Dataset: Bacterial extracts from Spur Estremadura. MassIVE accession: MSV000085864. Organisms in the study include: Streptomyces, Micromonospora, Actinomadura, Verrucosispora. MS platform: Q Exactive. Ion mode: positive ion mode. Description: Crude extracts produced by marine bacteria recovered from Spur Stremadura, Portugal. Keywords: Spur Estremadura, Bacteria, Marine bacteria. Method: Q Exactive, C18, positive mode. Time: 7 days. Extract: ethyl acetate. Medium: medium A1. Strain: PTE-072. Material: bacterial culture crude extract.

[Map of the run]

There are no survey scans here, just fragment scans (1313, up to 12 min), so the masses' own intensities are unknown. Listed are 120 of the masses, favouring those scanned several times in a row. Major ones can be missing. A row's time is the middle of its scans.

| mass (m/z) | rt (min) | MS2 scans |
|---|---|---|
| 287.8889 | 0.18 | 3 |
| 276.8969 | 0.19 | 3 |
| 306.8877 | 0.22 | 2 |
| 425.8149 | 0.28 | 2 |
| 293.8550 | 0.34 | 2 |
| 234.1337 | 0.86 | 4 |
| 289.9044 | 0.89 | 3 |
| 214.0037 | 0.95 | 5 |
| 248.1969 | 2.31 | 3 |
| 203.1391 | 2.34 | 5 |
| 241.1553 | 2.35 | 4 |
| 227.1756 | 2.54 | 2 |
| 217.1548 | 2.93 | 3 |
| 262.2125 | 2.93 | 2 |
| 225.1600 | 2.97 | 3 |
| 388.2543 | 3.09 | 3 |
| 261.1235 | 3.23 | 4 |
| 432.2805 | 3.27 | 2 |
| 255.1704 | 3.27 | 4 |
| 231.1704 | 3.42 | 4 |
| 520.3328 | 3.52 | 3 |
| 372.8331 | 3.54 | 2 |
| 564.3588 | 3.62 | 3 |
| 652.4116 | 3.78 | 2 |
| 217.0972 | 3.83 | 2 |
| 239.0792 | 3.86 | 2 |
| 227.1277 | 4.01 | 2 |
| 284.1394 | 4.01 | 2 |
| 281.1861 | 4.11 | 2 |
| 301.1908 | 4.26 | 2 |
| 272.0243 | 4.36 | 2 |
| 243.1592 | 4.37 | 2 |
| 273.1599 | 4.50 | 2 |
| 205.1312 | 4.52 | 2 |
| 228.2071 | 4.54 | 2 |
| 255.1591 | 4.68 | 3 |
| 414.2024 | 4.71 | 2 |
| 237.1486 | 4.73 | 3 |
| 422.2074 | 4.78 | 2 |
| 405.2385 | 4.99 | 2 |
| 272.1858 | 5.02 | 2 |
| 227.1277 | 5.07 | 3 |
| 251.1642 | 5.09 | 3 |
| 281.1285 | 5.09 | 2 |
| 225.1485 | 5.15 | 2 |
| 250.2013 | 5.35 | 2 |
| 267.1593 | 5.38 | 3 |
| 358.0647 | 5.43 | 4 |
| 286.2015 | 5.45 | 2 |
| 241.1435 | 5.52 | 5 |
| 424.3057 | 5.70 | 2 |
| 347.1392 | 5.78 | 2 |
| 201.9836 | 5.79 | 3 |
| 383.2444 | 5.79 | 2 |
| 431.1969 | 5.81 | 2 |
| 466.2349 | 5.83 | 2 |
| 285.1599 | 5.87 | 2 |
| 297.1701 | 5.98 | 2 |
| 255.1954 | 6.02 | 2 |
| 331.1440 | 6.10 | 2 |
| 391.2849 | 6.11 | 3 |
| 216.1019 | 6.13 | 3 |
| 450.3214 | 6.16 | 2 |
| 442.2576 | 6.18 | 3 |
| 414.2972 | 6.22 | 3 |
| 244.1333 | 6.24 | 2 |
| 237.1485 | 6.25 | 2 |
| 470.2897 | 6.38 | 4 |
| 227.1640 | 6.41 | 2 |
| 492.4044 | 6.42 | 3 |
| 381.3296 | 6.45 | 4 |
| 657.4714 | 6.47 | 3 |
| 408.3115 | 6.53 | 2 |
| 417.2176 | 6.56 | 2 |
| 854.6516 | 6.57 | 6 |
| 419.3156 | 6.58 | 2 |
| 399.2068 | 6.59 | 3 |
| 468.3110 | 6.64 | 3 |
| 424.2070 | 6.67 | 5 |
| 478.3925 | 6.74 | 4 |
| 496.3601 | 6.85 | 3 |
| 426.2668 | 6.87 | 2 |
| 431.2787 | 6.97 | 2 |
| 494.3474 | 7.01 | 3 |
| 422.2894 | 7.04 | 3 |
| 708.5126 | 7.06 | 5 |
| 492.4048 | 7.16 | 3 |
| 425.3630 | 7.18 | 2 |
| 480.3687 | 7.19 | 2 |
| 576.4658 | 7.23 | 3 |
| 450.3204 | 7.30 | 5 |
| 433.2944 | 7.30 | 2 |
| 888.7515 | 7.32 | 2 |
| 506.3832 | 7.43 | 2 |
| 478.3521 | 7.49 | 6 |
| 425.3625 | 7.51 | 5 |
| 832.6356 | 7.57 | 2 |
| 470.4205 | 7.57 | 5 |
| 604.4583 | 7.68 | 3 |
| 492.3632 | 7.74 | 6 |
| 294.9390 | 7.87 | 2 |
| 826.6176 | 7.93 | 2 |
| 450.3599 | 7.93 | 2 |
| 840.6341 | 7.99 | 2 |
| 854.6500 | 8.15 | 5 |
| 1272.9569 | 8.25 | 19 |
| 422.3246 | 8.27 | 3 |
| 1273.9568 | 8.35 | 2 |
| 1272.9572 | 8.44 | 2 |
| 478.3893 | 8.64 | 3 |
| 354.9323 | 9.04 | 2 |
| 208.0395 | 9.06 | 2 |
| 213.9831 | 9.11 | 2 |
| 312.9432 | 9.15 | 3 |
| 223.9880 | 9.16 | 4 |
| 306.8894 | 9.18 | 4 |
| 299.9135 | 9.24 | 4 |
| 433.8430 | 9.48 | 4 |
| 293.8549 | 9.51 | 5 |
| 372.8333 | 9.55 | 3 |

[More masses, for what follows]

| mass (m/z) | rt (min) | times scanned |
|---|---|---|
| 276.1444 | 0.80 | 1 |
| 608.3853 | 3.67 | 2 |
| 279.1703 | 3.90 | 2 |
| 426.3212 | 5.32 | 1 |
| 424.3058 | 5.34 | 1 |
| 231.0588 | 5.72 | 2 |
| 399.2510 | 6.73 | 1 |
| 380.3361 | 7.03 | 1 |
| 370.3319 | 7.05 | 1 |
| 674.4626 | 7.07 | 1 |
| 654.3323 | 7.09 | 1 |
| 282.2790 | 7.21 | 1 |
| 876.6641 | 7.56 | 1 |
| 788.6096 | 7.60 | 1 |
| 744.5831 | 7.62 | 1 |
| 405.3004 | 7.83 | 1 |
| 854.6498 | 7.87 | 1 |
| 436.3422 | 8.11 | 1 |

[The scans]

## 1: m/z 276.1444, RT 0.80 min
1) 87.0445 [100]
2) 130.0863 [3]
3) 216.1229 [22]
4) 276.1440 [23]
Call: Likely 2-[bis(2-acetyloxyethyl)amino]ethyl acetate, CC(=O)OCCN(CCOC(C)=O)CCOC(C)=O (C12H21NO6, [M+H]+). Estimated probability 0.76.
Ranked candidates for C12H21NO6 [M+H]+: 2-[bis(2-acetyloxyethyl)amino]ethyl acetate, CC(=O)OCCN(CCOC(C)=O)CCOC(C)=O 0.76 | not listed 0.24
Peaks: 276.1440: C12H22NO6+ precursor | 216.1229: C10H18NO4+ (piece *CCN(CCOC(C)=O)CCOC(C)=O) | 87.0445: C4H7O2+ (piece *CCOC(C)=O)

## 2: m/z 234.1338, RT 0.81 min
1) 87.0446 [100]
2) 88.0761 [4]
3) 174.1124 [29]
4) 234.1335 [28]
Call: [M+H]+ of C10H19NO5; best candidate, uncertain: 2-[2-acetyloxyethyl(2-hydroxyethyl)amino]ethyl acetate, CC(=O)OCCN(CCO)CCOC(C)=O. Estimated probability 0.64. Class: Carboxylic acids and derivatives.
Ranked candidates for C10H19NO5 [M+H]+: 2-[2-acetyloxyethyl(2-hydroxyethyl)amino]ethyl acetate, CC(=O)OCCN(CCO)CCOC(C)=O 0.64 | not listed 0.36
Peaks: 234.1335: C10H20NO5+ precursor | 174.1124: C8H16NO3+ | 87.0446: C4H7O2+

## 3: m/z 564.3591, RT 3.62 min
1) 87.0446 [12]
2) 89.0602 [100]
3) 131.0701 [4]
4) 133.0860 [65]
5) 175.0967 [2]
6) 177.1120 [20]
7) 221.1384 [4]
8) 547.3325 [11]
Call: Putatively dodecaethylene glycol (C24H50O13, [M+NH4]+): OCCOCCOCCOCCOCCOCCOCCOCCOCCOCCOCCOCCO Isomers are not excluded.
Peaks: 547.3325: C24H51O13+ | 221.1384: C10H21O5+ (piece *CCOCCOCCOCCOCCO) | 177.1120: C8H17O4+ (piece *CCOCCOCCOCCO) | 175.0967: C8H15O4+ | 133.0860: C6H13O3+ (piece *CCOCCOCCO) | 131.0701: C6H11O3+ | 89.0602: C4H9O2+ (piece *CCOCCO) | 87.0446: C4H7O2+

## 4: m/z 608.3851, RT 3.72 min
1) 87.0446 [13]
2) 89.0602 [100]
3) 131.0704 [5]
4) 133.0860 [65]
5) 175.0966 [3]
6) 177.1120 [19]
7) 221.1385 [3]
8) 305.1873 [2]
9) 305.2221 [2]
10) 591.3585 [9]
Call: [M+NH4]+ of C26H54O14. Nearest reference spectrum HO-PEG13-OH, C(COCCOCCOCCOCCO)OCCOCCOCCOCCOCCOCCOCCOCCO; the fit is partial, so an isomer is as likely.
Peaks: 221.1385: C10H21O5+ | 177.1120: C8H17O4+ | 133.0860: C6H13O3+ | 89.0602: C4H9O2+ | 87.0446: C4H7O2+

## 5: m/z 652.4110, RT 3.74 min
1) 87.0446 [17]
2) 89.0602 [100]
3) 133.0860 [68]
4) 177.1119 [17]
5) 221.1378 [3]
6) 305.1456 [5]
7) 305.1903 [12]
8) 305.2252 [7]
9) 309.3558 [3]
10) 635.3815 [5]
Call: Formula C28H58O15, ion [M+NH4]+. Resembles HO-PEG14-OH (OCCOCCOCCOCCOCCOCCOCCOCCOCCOCCOCCOCCOCCOCCO) but not peak for peak; possibly an isomer.
Peaks: 221.1378: C10H21O5+ | 177.1119: C8H17O4+ | 133.0860: C6H13O3+ | 89.0602: C4H9O2+ | 87.0446: C4H7O2+

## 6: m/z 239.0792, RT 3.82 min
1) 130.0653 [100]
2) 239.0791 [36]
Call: [M+Na]+ of C12H12N2O2; best candidate, uncertain: N-Acetyl-beta-oxotryptamine, CC(=O)NCC(=O)c1c[nH]c2ccccc12. Another ion of the same compound would help confirm this. Estimated probability 0.66.
Peaks: 239.0791: C12H12N2NaO2+ precursor | 130.0653: C9H8N+

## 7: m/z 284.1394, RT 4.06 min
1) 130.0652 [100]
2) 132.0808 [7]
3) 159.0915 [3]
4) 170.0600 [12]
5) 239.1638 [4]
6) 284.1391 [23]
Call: cyclo(L-Trp-L-Pro), C16H17N3O2, [M+H]+, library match (level 2). SMILES O=C1NC(Cc2c[nH]c3ccccc23)C(=O)N2CCCC12 Regioisomers cannot be ruled out by MS2.
Peaks: 284.1391: C16H18N3O2+ precursor | 170.0600: C11H8NO+ | 159.0915: C10H11N2+ tryptophan immonium | 132.0808: C9H10N+ (piece *Cc1c[nH]c2ccccc12) | 130.0652: C9H8N+ indolylmethyl (quinolinium)

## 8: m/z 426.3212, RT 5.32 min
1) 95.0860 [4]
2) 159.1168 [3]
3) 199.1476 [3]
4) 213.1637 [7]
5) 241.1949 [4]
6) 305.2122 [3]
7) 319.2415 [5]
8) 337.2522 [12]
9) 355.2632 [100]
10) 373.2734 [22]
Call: Neutral formula C24H40O5 ([M+NH4]+); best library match cholic acid, SMILES CC(CCC(=O)O)C1CCC2C3C(O)CC4CC(O)CCC4(C)C3CC(O)C12C.
Peaks: 373.2734: C24H37O3+ | 355.2632: C24H35O2+ | 337.2522: C24H33O+ | 213.1637: C16H21+ | 159.1168: C12H15+ | 95.0860: C7H11+

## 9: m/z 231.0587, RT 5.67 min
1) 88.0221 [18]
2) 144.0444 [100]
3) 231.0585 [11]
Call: [M+H]+ of C12H10N2OS; best candidate, uncertain: 3-(4,5-dihydro-1,3-thiazole-2-carbonyl)-1H-indole, O=C(C1=NCCS1)c1c[nH]c2ccccc12. Estimated probability 0.56. Class: Indoles and derivatives.
Ranked candidates for C12H10N2OS [M+H]+: 3-(4,5-dihydro-1,3-thiazole-2-carbonyl)-1H-indole, O=C(C1=NCCS1)c1c[nH]c2ccccc12 0.56 | not listed 0.44
Peaks: 231.0585: C12H11N2OS+ precursor | 144.0444: C9H6NO+ | 88.0221: C3H6NS+

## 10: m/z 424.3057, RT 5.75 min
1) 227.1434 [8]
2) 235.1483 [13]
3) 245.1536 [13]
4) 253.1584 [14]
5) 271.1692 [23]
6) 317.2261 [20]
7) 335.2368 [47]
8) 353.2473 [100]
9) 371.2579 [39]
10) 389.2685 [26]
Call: [M+NH4]+ of C24H38O5; best candidate, uncertain: 7-Ketodeoxycholic acid, CC(CCC(=O)O)C1CCC2C3C(=O)CC4CC(O)CCC4(C)C3CC(O)C12C. Estimated probability 0.66.
Ranked candidates for C24H38O5 [M+NH4]+: 7-Ketodeoxycholic acid, CC(CCC(=O)O)C1CCC2C3C(=O)CC4CC(O)CCC4(C)C3CC(O)C12C 0.66 | not listed 0.34
Peaks: 389.2685: C24H37O4+ | 371.2579: C24H35O3+ | 353.2473: C24H33O2+ | 335.2368: C24H31O+ | 227.1434: C16H19O+

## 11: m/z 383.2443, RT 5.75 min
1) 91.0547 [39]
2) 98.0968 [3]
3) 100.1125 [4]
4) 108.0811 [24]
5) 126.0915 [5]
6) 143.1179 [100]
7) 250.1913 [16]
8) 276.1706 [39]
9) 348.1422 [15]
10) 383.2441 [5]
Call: Likely 1-benzyl-3-[6-(benzylcarbamoylamino)hexyl]urea, O=C(NCCCCCCNC(=O)NCc1ccccc1)NCc1ccccc1 (C22H30N4O2, [M+H]+). Estimated probability 0.74.
Ranked candidates for C22H30N4O2 [M+H]+: 1-benzyl-3-[6-(benzylcarbamoylamino)hexyl]urea, O=C(NCCCCCCNC(=O)NCc1ccccc1)NCc1ccccc1 0.74 | not listed 0.26
Peaks: 383.2441: C22H31N4O2+ precursor | 276.1706: C15H22N3O2+ (piece *C(=O)NCCCCCCNC(=O)NCc1ccccc1) | 250.1913: C14H24N3O+ (piece *NCCCCCCNC(=O)NCc1ccccc1) | 143.1179: C7H15N2O+ | 126.0915: C7H12NO+ | 108.0811: C7H10N+ (piece *NCc1ccccc1) | 91.0547: C7H7+ benzyl/tropylium

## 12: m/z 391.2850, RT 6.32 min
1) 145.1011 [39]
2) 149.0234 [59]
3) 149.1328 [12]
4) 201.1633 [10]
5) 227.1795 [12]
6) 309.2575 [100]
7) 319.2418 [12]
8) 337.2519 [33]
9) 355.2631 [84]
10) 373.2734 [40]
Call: Neutral formula C24H38O4 ([M+H]+); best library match 12-Ketolithocholic acid, SMILES CC(CCC(=O)O)C1CCC2C3CCC4CC(O)CCC4(C)C3CC(=O)C12C. Regioisomers cannot be ruled out by MS2.
Peaks: 373.2734: C24H37O3+ | 355.2631: C24H35O2+ | 337.2519: C24H33O+ | 319.2418: C24H31+ | 309.2575: C23H33+ | 227.1795: C17H23+ | 201.1633: C15H21+ | 149.1328: C11H17+ | 149.0234: C8H5O3+ | 145.1011: C11H13+

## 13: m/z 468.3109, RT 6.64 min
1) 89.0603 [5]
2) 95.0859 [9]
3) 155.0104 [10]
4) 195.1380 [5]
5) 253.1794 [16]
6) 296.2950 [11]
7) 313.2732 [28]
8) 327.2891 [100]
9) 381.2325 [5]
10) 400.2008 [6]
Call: [M+H]+ of LPE 17:0, C22H46NO7P (rule-based lipid annotation).
Peaks: 327.2891: C20H39O3+ | 313.2732: C19H37O3+ | 296.2950: C19H38NO+ | 253.1794: C15H25O3+ | 195.1380: C12H19O2+ | 155.0104: C3H8O5P+ | 95.0859: C7H11+ | 89.0603: C4H9O2+

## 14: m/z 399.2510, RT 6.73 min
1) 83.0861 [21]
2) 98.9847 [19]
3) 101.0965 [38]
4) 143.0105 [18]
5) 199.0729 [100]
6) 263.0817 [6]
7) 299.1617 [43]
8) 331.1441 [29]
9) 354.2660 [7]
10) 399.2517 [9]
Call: Level 3: C18H39O7P | [M+H]+ | Tri(butoxyethyl)phosphate or isomer | O(CCOCCCC)P(=O)(OCCOCCCC)OCCOCCCC.
Peaks: 399.2517: C18H40O7P+ precursor | 299.1617: C12H28O6P+ | 199.0729: C6H16O5P+ | 143.0105: C2H8O5P+ | 101.0965: C6H13O+ | 98.9847: H4O4P+ | 83.0861: C6H11+

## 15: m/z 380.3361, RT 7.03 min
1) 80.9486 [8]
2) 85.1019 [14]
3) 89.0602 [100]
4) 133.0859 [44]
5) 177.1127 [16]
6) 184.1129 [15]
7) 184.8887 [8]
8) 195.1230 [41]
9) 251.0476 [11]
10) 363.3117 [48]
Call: Likely 3,6,9,12-Tetraoxatetracosan-1-ol, CCCCCCCCCCCCOCCOCCOCCOCCO or a close isomer (C20H42O5, [M+NH4]+). Estimated probability 0.70. Class: Organooxygen compounds.
Peaks: 363.3117: C20H43O5+ | 195.1230: C8H19O5+ | 85.1019: C6H13+

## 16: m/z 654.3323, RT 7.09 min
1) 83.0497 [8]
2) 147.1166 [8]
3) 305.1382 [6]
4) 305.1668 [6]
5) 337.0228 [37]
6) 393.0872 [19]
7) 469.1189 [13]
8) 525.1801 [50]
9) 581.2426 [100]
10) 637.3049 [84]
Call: [M+NH4]+ of C33H50O8P2; best candidate, uncertain: CC(C)(C)c1ccc(OP2(=O)OCC3(CO2)COP(=O)(Oc2ccc(C(C)(C)C)cc2C(C)(C)C)OC3)c(C(C)(C)C)c1. Estimated probability 0.66.
Ranked candidates for C33H50O8P2 [M+NH4]+: CC(C)(C)c1ccc(OP2(=O)OCC3(CO2)COP(=O)(Oc2ccc(C(C)(C)C)cc2C(C)(C)C)OC3)c(C(C)(C)C)c1 0.66 | not listed 0.34
Peaks: 637.3049: C33H51O8P2+ | 581.2426: C29H43O8P2+ | 525.1801: C25H35O8P2+ | 469.1189: C21H27O8P2+ | 393.0872: C15H23O8P2+ | 147.1166: C11H15+ | 83.0497: C5H7O+

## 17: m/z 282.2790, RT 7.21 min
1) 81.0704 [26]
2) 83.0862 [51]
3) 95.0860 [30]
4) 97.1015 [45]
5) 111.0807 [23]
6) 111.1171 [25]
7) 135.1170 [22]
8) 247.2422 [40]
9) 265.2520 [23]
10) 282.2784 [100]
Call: Tentatively the lipid FA 18:1 amide (C18H35NO, [M+H]+). Estimated probability 0.52.
Peaks: 282.2784: C18H36NO+ precursor | 265.2520: C18H33O+ | 247.2422: C18H31+ | 135.1170: C10H15+ | 111.1171: C8H15+ | 111.0807: C7H11O+ | 97.1015: C7H13+ | 95.0860: C7H11+ | 83.0862: C6H11+ | 81.0704: C6H9+

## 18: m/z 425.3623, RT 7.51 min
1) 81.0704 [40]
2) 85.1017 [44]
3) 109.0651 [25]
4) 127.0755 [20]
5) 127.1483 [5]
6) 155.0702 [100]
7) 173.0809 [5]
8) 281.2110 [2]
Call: Likely DINCH, CC(C)CCCCCCOC(=O)C1CCCCC1C(=O)OCCCCCCC(C)C (C26H48O4, [M+H]+). Estimated probability 0.82. Class: Fatty Acyls.
Ranked candidates for C26H48O4 [M+H]+: DINCH, CC(C)CCCCCCOC(=O)C1CCCCC1C(=O)OCCCCCCC(C)C 0.82 | dinonyl cyclohexane-1,2-dicarboxylate, CCCCCCCCCOC(=O)C1CCCCC1C(=O)OCCCCCCCCC 0.04 | not listed 0.14
Peaks: 173.0809: C8H13O4+ | 155.0702: C8H11O3+ | 127.1483: C9H19+ (piece *CCCCCCC(C)C) | 127.0755: C7H11O2+ | 109.0651: C7H9O+ | 85.1017: C6H13+ (piece *CCCC(C)C) | 81.0704: C6H9+

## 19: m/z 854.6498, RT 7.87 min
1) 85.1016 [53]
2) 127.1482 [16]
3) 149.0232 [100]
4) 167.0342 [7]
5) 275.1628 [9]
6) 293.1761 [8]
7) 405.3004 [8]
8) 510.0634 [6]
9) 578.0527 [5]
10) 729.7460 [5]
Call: Tentatively Diisononyl phthalate, CC(C)CCCCCCOC(=O)c1ccccc1C(=O)OCCCCCCC(C)C or a related isomer (C26H42O4, [2M+NH4]+). Another ion of the same compound would help confirm this. Estimated probability 0.66.
Peaks: 405.3004: C25H41O4+ | 293.1761: C17H25O4+ | 167.0342: C8H7O4+ | 149.0232: C8H5O3+ | 127.1482: C9H19+ | 85.1016: C6H13+

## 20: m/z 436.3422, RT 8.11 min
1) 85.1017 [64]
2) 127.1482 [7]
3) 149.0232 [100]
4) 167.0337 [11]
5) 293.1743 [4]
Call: Likely Diisononyl phthalate, CC(C)CCCCCCOC(=O)c1ccccc1C(=O)OCCCCCCC(C)C or a close isomer (C26H42O4, [M+NH4]+). Estimated probability 0.75.
Peaks: 293.1743: C17H25O4+ | 167.0337: C8H7O4+ | 149.0232: C8H5O3+ | 127.1482: C9H19+ | 85.1017: C6H13+

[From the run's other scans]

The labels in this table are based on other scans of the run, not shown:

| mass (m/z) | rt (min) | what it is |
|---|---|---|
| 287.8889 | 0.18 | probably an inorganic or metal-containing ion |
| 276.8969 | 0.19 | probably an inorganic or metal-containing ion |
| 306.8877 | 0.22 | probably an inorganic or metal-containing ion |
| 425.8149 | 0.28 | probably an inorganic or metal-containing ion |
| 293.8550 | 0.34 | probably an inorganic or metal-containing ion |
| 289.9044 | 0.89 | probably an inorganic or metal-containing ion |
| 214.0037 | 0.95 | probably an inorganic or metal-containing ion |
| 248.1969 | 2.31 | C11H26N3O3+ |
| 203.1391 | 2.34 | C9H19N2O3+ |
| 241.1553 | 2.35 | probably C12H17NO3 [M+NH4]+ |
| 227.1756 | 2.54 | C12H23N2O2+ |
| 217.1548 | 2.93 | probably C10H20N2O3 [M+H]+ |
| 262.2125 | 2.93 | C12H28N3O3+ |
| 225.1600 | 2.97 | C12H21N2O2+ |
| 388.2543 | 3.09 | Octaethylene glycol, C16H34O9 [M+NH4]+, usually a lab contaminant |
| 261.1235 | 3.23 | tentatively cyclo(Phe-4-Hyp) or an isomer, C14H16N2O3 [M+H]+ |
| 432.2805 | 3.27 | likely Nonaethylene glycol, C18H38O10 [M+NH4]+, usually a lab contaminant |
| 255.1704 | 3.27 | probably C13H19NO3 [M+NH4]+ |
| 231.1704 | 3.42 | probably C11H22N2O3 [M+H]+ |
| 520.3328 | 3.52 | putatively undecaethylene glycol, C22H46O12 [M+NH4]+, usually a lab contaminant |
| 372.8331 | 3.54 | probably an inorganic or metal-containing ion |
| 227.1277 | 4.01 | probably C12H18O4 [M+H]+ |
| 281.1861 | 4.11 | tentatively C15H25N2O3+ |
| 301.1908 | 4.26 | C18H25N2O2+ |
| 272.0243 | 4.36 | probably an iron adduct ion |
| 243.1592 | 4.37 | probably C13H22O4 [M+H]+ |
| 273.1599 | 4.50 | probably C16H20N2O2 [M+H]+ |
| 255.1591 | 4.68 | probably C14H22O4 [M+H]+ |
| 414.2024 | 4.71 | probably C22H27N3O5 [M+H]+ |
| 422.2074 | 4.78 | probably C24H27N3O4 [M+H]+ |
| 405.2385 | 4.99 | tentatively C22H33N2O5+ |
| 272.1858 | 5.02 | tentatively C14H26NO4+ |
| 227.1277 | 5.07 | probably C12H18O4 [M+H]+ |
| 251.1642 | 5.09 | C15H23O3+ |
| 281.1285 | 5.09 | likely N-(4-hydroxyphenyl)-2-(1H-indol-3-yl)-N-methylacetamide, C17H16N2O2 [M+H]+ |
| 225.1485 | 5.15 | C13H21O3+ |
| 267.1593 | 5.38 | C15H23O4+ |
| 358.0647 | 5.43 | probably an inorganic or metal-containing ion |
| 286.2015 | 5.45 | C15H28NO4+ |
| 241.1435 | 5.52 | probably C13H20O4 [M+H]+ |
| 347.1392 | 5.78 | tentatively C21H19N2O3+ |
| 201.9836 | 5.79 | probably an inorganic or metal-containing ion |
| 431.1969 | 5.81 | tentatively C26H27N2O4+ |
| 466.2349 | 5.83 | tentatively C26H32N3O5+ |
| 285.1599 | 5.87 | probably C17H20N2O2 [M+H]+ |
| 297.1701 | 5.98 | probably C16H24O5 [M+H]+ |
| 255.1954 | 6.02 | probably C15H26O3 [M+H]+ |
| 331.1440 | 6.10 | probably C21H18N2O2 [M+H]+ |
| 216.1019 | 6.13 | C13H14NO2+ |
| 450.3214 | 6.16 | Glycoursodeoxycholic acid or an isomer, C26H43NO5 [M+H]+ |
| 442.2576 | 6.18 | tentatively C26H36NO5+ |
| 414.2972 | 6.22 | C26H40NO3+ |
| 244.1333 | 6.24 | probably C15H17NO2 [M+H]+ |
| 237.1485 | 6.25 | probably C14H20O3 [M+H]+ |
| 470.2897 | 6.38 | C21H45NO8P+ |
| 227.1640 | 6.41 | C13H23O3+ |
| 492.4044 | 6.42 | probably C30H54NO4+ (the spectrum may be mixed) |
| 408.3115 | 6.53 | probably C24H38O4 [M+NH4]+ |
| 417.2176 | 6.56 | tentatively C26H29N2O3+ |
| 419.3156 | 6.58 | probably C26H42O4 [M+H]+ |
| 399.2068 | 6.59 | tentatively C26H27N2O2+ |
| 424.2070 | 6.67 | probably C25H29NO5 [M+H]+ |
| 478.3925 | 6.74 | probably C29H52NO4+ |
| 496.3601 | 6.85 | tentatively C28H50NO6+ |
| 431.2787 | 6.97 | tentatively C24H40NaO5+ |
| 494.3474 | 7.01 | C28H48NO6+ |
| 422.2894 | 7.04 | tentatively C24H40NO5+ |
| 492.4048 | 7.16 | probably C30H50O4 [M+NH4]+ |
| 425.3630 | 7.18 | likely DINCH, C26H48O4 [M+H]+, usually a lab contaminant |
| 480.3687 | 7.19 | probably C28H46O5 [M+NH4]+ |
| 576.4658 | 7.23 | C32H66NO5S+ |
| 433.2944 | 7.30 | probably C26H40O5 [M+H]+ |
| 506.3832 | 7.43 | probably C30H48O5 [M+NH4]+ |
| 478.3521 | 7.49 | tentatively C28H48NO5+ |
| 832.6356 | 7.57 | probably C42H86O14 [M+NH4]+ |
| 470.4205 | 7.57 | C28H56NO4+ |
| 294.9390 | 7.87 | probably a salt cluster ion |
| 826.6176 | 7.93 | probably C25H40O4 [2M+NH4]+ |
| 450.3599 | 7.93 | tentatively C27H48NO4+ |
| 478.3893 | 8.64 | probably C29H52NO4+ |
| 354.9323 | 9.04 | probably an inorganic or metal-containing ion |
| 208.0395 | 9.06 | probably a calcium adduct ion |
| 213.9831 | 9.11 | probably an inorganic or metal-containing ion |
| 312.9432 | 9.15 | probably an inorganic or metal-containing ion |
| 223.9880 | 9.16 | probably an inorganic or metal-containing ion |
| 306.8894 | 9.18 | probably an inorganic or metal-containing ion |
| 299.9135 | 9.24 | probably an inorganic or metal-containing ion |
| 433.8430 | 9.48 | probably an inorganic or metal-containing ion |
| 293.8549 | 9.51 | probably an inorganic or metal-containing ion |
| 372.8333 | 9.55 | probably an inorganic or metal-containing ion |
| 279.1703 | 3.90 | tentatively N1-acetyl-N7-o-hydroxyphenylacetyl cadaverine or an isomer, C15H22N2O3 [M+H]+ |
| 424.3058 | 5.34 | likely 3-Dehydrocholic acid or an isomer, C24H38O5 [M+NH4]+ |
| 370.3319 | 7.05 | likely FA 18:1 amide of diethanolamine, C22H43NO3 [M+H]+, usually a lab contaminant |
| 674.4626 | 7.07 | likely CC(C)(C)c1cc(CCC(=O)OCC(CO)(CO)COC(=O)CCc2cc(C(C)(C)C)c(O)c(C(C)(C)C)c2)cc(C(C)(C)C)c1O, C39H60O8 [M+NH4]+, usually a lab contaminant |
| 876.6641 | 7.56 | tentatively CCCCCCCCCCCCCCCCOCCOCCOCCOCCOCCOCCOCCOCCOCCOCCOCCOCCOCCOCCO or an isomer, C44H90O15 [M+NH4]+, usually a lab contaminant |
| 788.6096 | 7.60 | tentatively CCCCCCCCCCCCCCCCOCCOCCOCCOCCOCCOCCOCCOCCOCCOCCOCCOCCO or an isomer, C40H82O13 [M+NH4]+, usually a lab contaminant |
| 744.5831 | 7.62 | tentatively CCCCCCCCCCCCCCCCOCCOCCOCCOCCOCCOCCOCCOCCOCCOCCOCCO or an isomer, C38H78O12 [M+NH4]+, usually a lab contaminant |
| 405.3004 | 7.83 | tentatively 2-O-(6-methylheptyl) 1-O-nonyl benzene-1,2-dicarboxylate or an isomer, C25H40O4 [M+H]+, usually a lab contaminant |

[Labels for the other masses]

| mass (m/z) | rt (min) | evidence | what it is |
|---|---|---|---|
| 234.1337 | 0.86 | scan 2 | tentatively 2-[2-acetyloxyethyl(2-hydroxyethyl)amino]ethyl acetate, C10H19NO5 [M+H]+ |
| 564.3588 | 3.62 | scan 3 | putatively dodecaethylene glycol, C24H50O13 [M+NH4]+, usually a lab contaminant |
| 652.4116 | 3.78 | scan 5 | tentatively HO-PEG14-OH or an isomer, C28H58O15 [M+NH4]+, usually a lab contaminant |
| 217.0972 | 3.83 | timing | probably [M+H]+ of the molecule that gives 239.0792 (tentatively N-Acetyl-beta-oxotryptamine) |
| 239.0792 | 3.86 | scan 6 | tentatively N-Acetyl-beta-oxotryptamine, C12H12N2O2 [M+Na]+ |
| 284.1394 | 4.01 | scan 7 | putatively cyclo(L-Trp-L-Pro), C16H17N3O2 [M+H]+ |
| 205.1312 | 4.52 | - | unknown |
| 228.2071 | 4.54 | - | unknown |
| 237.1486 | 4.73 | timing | probably [M+H-H2O]+ of the molecule that gives 255.1591 (C14H22O4) |
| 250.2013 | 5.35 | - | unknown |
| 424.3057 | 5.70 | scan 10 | tentatively 7-Ketodeoxycholic acid, C24H38O5 [M+NH4]+ |
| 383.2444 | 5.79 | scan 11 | likely 1-benzyl-3-[6-(benzylcarbamoylamino)hexyl]urea, C22H30N4O2 [M+H]+, usually a lab contaminant |
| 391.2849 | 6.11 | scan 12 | putatively 12-Ketolithocholic acid, C24H38O4 [M+H]+ |
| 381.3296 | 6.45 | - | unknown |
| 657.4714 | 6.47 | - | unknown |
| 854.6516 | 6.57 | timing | probably [2M+NH4]+ of the molecule that gives 419.3156 (C26H42O4) |
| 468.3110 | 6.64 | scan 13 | LPE 17:0, C22H46NO7P [M+H]+ |
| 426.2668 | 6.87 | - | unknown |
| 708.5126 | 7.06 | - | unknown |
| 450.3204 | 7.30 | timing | probably [M+NH4]+ of the molecule that gives 433.2944 (C26H40O5) |
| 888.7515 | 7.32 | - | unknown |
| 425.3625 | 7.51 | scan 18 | likely DINCH, C26H48O4 [M+H]+, usually a lab contaminant |
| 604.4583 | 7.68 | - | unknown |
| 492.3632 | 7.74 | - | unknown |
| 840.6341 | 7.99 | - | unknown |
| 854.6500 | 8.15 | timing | probably [2M+NH4]+ of the molecule that gives 436.3422 (likely Diisononyl phthalate or an isomer), usually a lab contaminant |
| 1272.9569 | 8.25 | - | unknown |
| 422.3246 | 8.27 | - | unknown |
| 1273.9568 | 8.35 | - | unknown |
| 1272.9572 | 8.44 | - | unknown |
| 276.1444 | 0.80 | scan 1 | likely 2-[bis(2-acetyloxyethyl)amino]ethyl acetate, C12H21NO6 [M+H]+, usually a lab contaminant |
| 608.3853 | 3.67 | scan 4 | tentatively HO-PEG13-OH or an isomer, C26H54O14 [M+NH4]+, usually a lab contaminant |
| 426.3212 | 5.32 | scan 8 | putatively cholic acid, C24H40O5 [M+NH4]+ |
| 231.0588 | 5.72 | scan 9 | tentatively 3-(4,5-dihydro-1,3-thiazole-2-carbonyl)-1H-indole, C12H10N2OS [M+H]+ |
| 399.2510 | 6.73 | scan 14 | tentatively Tri(butoxyethyl)phosphate or an isomer, C18H39O7P [M+H]+, usually a lab contaminant |
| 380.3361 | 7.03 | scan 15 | likely 3,6,9,12-Tetraoxatetracosan-1-ol or an isomer, C20H42O5 [M+NH4]+, usually a lab contaminant |
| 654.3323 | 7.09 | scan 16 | tentatively CC(C)(C)c1ccc(OP2(=O)OCC3(CO2)COP(=O)(Oc2ccc(C(C)(C)C)cc2C(C)(C)C)OC3)c(C(C)(C)C)c1, C33H50O8P2 [M+NH4]+, usually a lab contaminant |
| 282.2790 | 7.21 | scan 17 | tentatively FA 18:1 amide, C18H35NO [M+H]+, usually a lab contaminant |
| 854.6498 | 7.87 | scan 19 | tentatively Diisononyl phthalate or an isomer, C26H42O4 [2M+NH4]+, usually a lab contaminant |
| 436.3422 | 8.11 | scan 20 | likely Diisononyl phthalate or an isomer, C26H42O4 [M+NH4]+, usually a lab contaminant |

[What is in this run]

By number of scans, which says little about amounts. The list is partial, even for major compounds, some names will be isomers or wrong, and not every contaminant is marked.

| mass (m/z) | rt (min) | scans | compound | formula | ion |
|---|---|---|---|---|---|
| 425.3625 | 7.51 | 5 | likely DINCH, usually a lab contaminant | C26H48O4 | [M+H]+ |
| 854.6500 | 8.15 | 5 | likely Diisononyl phthalate or an isomer, usually a lab contaminant | C26H42O4 | probably [2M+NH4]+ |
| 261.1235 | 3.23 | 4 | tentatively cyclo(Phe-4-Hyp) or an isomer | C14H16N2O3 | [M+H]+ |
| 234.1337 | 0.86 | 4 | tentatively 2-[2-acetyloxyethyl(2-hydroxyethyl)amino]ethyl acetate | C10H19NO5 | [M+H]+ |
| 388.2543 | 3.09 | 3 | Octaethylene glycol, usually a lab contaminant | C16H34O9 | [M+NH4]+ |
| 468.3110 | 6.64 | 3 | LPE 17:0 | C22H46NO7P | [M+H]+ |
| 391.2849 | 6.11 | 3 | putatively 12-Ketolithocholic acid | C24H38O4 | [M+H]+ |
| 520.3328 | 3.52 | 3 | putatively undecaethylene glycol, usually a lab contaminant | C22H46O12 | [M+NH4]+ |
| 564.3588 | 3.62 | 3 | putatively dodecaethylene glycol, usually a lab contaminant | C24H50O13 | [M+NH4]+ |
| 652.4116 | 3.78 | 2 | tentatively HO-PEG14-OH or an isomer, usually a lab contaminant | C28H58O15 | [M+NH4]+ |
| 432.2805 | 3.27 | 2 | likely Nonaethylene glycol, usually a lab contaminant | C18H38O10 | [M+NH4]+ |
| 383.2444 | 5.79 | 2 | likely 1-benzyl-3-[6-(benzylcarbamoylamino)hexyl]urea, usually a lab contaminant | C22H30N4O2 | [M+H]+ |
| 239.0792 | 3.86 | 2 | tentatively N-Acetyl-beta-oxotryptamine | C12H12N2O2 | [M+Na]+ |
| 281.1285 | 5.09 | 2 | likely N-(4-hydroxyphenyl)-2-(1H-indol-3-yl)-N-methylacetamide | C17H16N2O2 | [M+H]+ |
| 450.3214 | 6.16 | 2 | Glycoursodeoxycholic acid or an isomer | C26H43NO5 | [M+H]+ |
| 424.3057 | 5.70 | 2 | tentatively 7-Ketodeoxycholic acid | C24H38O5 | [M+NH4]+ |
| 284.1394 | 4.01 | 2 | putatively cyclo(L-Trp-L-Pro) | C16H17N3O2 | [M+H]+ |
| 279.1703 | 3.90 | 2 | tentatively N1-acetyl-N7-o-hydroxyphenylacetyl cadaverine or an isomer | C15H22N2O3 | [M+H]+ |
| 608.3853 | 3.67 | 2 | tentatively HO-PEG13-OH or an isomer, usually a lab contaminant | C26H54O14 | [M+NH4]+ |
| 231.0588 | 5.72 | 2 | tentatively 3-(4,5-dihydro-1,3-thiazole-2-carbonyl)-1H-indole | C12H10N2OS | [M+H]+ |
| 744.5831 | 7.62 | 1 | tentatively CCCCCCCCCCCCCCCCOCCOCCOCCOCCOCCOCCOCCOCCOCCOCCOCCO or an isomer, usually a lab contaminant | C38H78O12 | [M+NH4]+ |
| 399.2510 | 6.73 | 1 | tentatively Tri(butoxyethyl)phosphate or an isomer, usually a lab contaminant | C18H39O7P | [M+H]+ |
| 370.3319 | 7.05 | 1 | likely FA 18:1 amide of diethanolamine, usually a lab contaminant | C22H43NO3 | [M+H]+ |
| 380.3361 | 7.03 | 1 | likely 3,6,9,12-Tetraoxatetracosan-1-ol or an isomer, usually a lab contaminant | C20H42O5 | [M+NH4]+ |
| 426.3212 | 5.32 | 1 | putatively cholic acid | C24H40O5 | [M+NH4]+ |
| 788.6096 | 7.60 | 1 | tentatively CCCCCCCCCCCCCCCCOCCOCCOCCOCCOCCOCCOCCOCCOCCOCCOCCOCCO or an isomer, usually a lab contaminant | C40H82O13 | [M+NH4]+ |
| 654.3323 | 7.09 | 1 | tentatively CC(C)(C)c1ccc(OP2(=O)OCC3(CO2)COP(=O)(Oc2ccc(C(C)(C)C)cc2C(C)(C)C)OC3)c(C(C)(C)C)c1, usually a lab contaminant | C33H50O8P2 | [M+NH4]+ |
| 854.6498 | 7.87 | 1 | tentatively Diisononyl phthalate or an isomer, usually a lab contaminant | C26H42O4 | [2M+NH4]+ |
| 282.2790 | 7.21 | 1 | tentatively FA 18:1 amide, usually a lab contaminant | C18H35NO | [M+H]+ |
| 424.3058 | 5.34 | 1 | likely 3-Dehydrocholic acid or an isomer | C24H38O5 | [M+NH4]+ |
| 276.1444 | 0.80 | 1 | likely 2-[bis(2-acetyloxyethyl)amino]ethyl acetate, usually a lab contaminant | C12H21NO6 | [M+H]+ |
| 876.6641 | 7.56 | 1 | tentatively CCCCCCCCCCCCCCCCOCCOCCOCCOCCOCCOCCOCCOCCOCCOCCOCCOCCOCCOCCO or an isomer, usually a lab contaminant | C44H90O15 | [M+NH4]+ |
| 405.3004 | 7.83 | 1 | tentatively 2-O-(6-methylheptyl) 1-O-nonyl benzene-1,2-dicarboxylate or an isomer, usually a lab contaminant | C25H40O4 | [M+H]+ |
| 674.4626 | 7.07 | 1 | likely CC(C)(C)c1cc(CCC(=O)OCC(CO)(CO)COC(=O)CCc2cc(C(C)(C)C)c(O)c(C(C)(C)C)c2)cc(C(C)(C)C)c1O, usually a lab contaminant | C39H60O8 | [M+NH4]+ |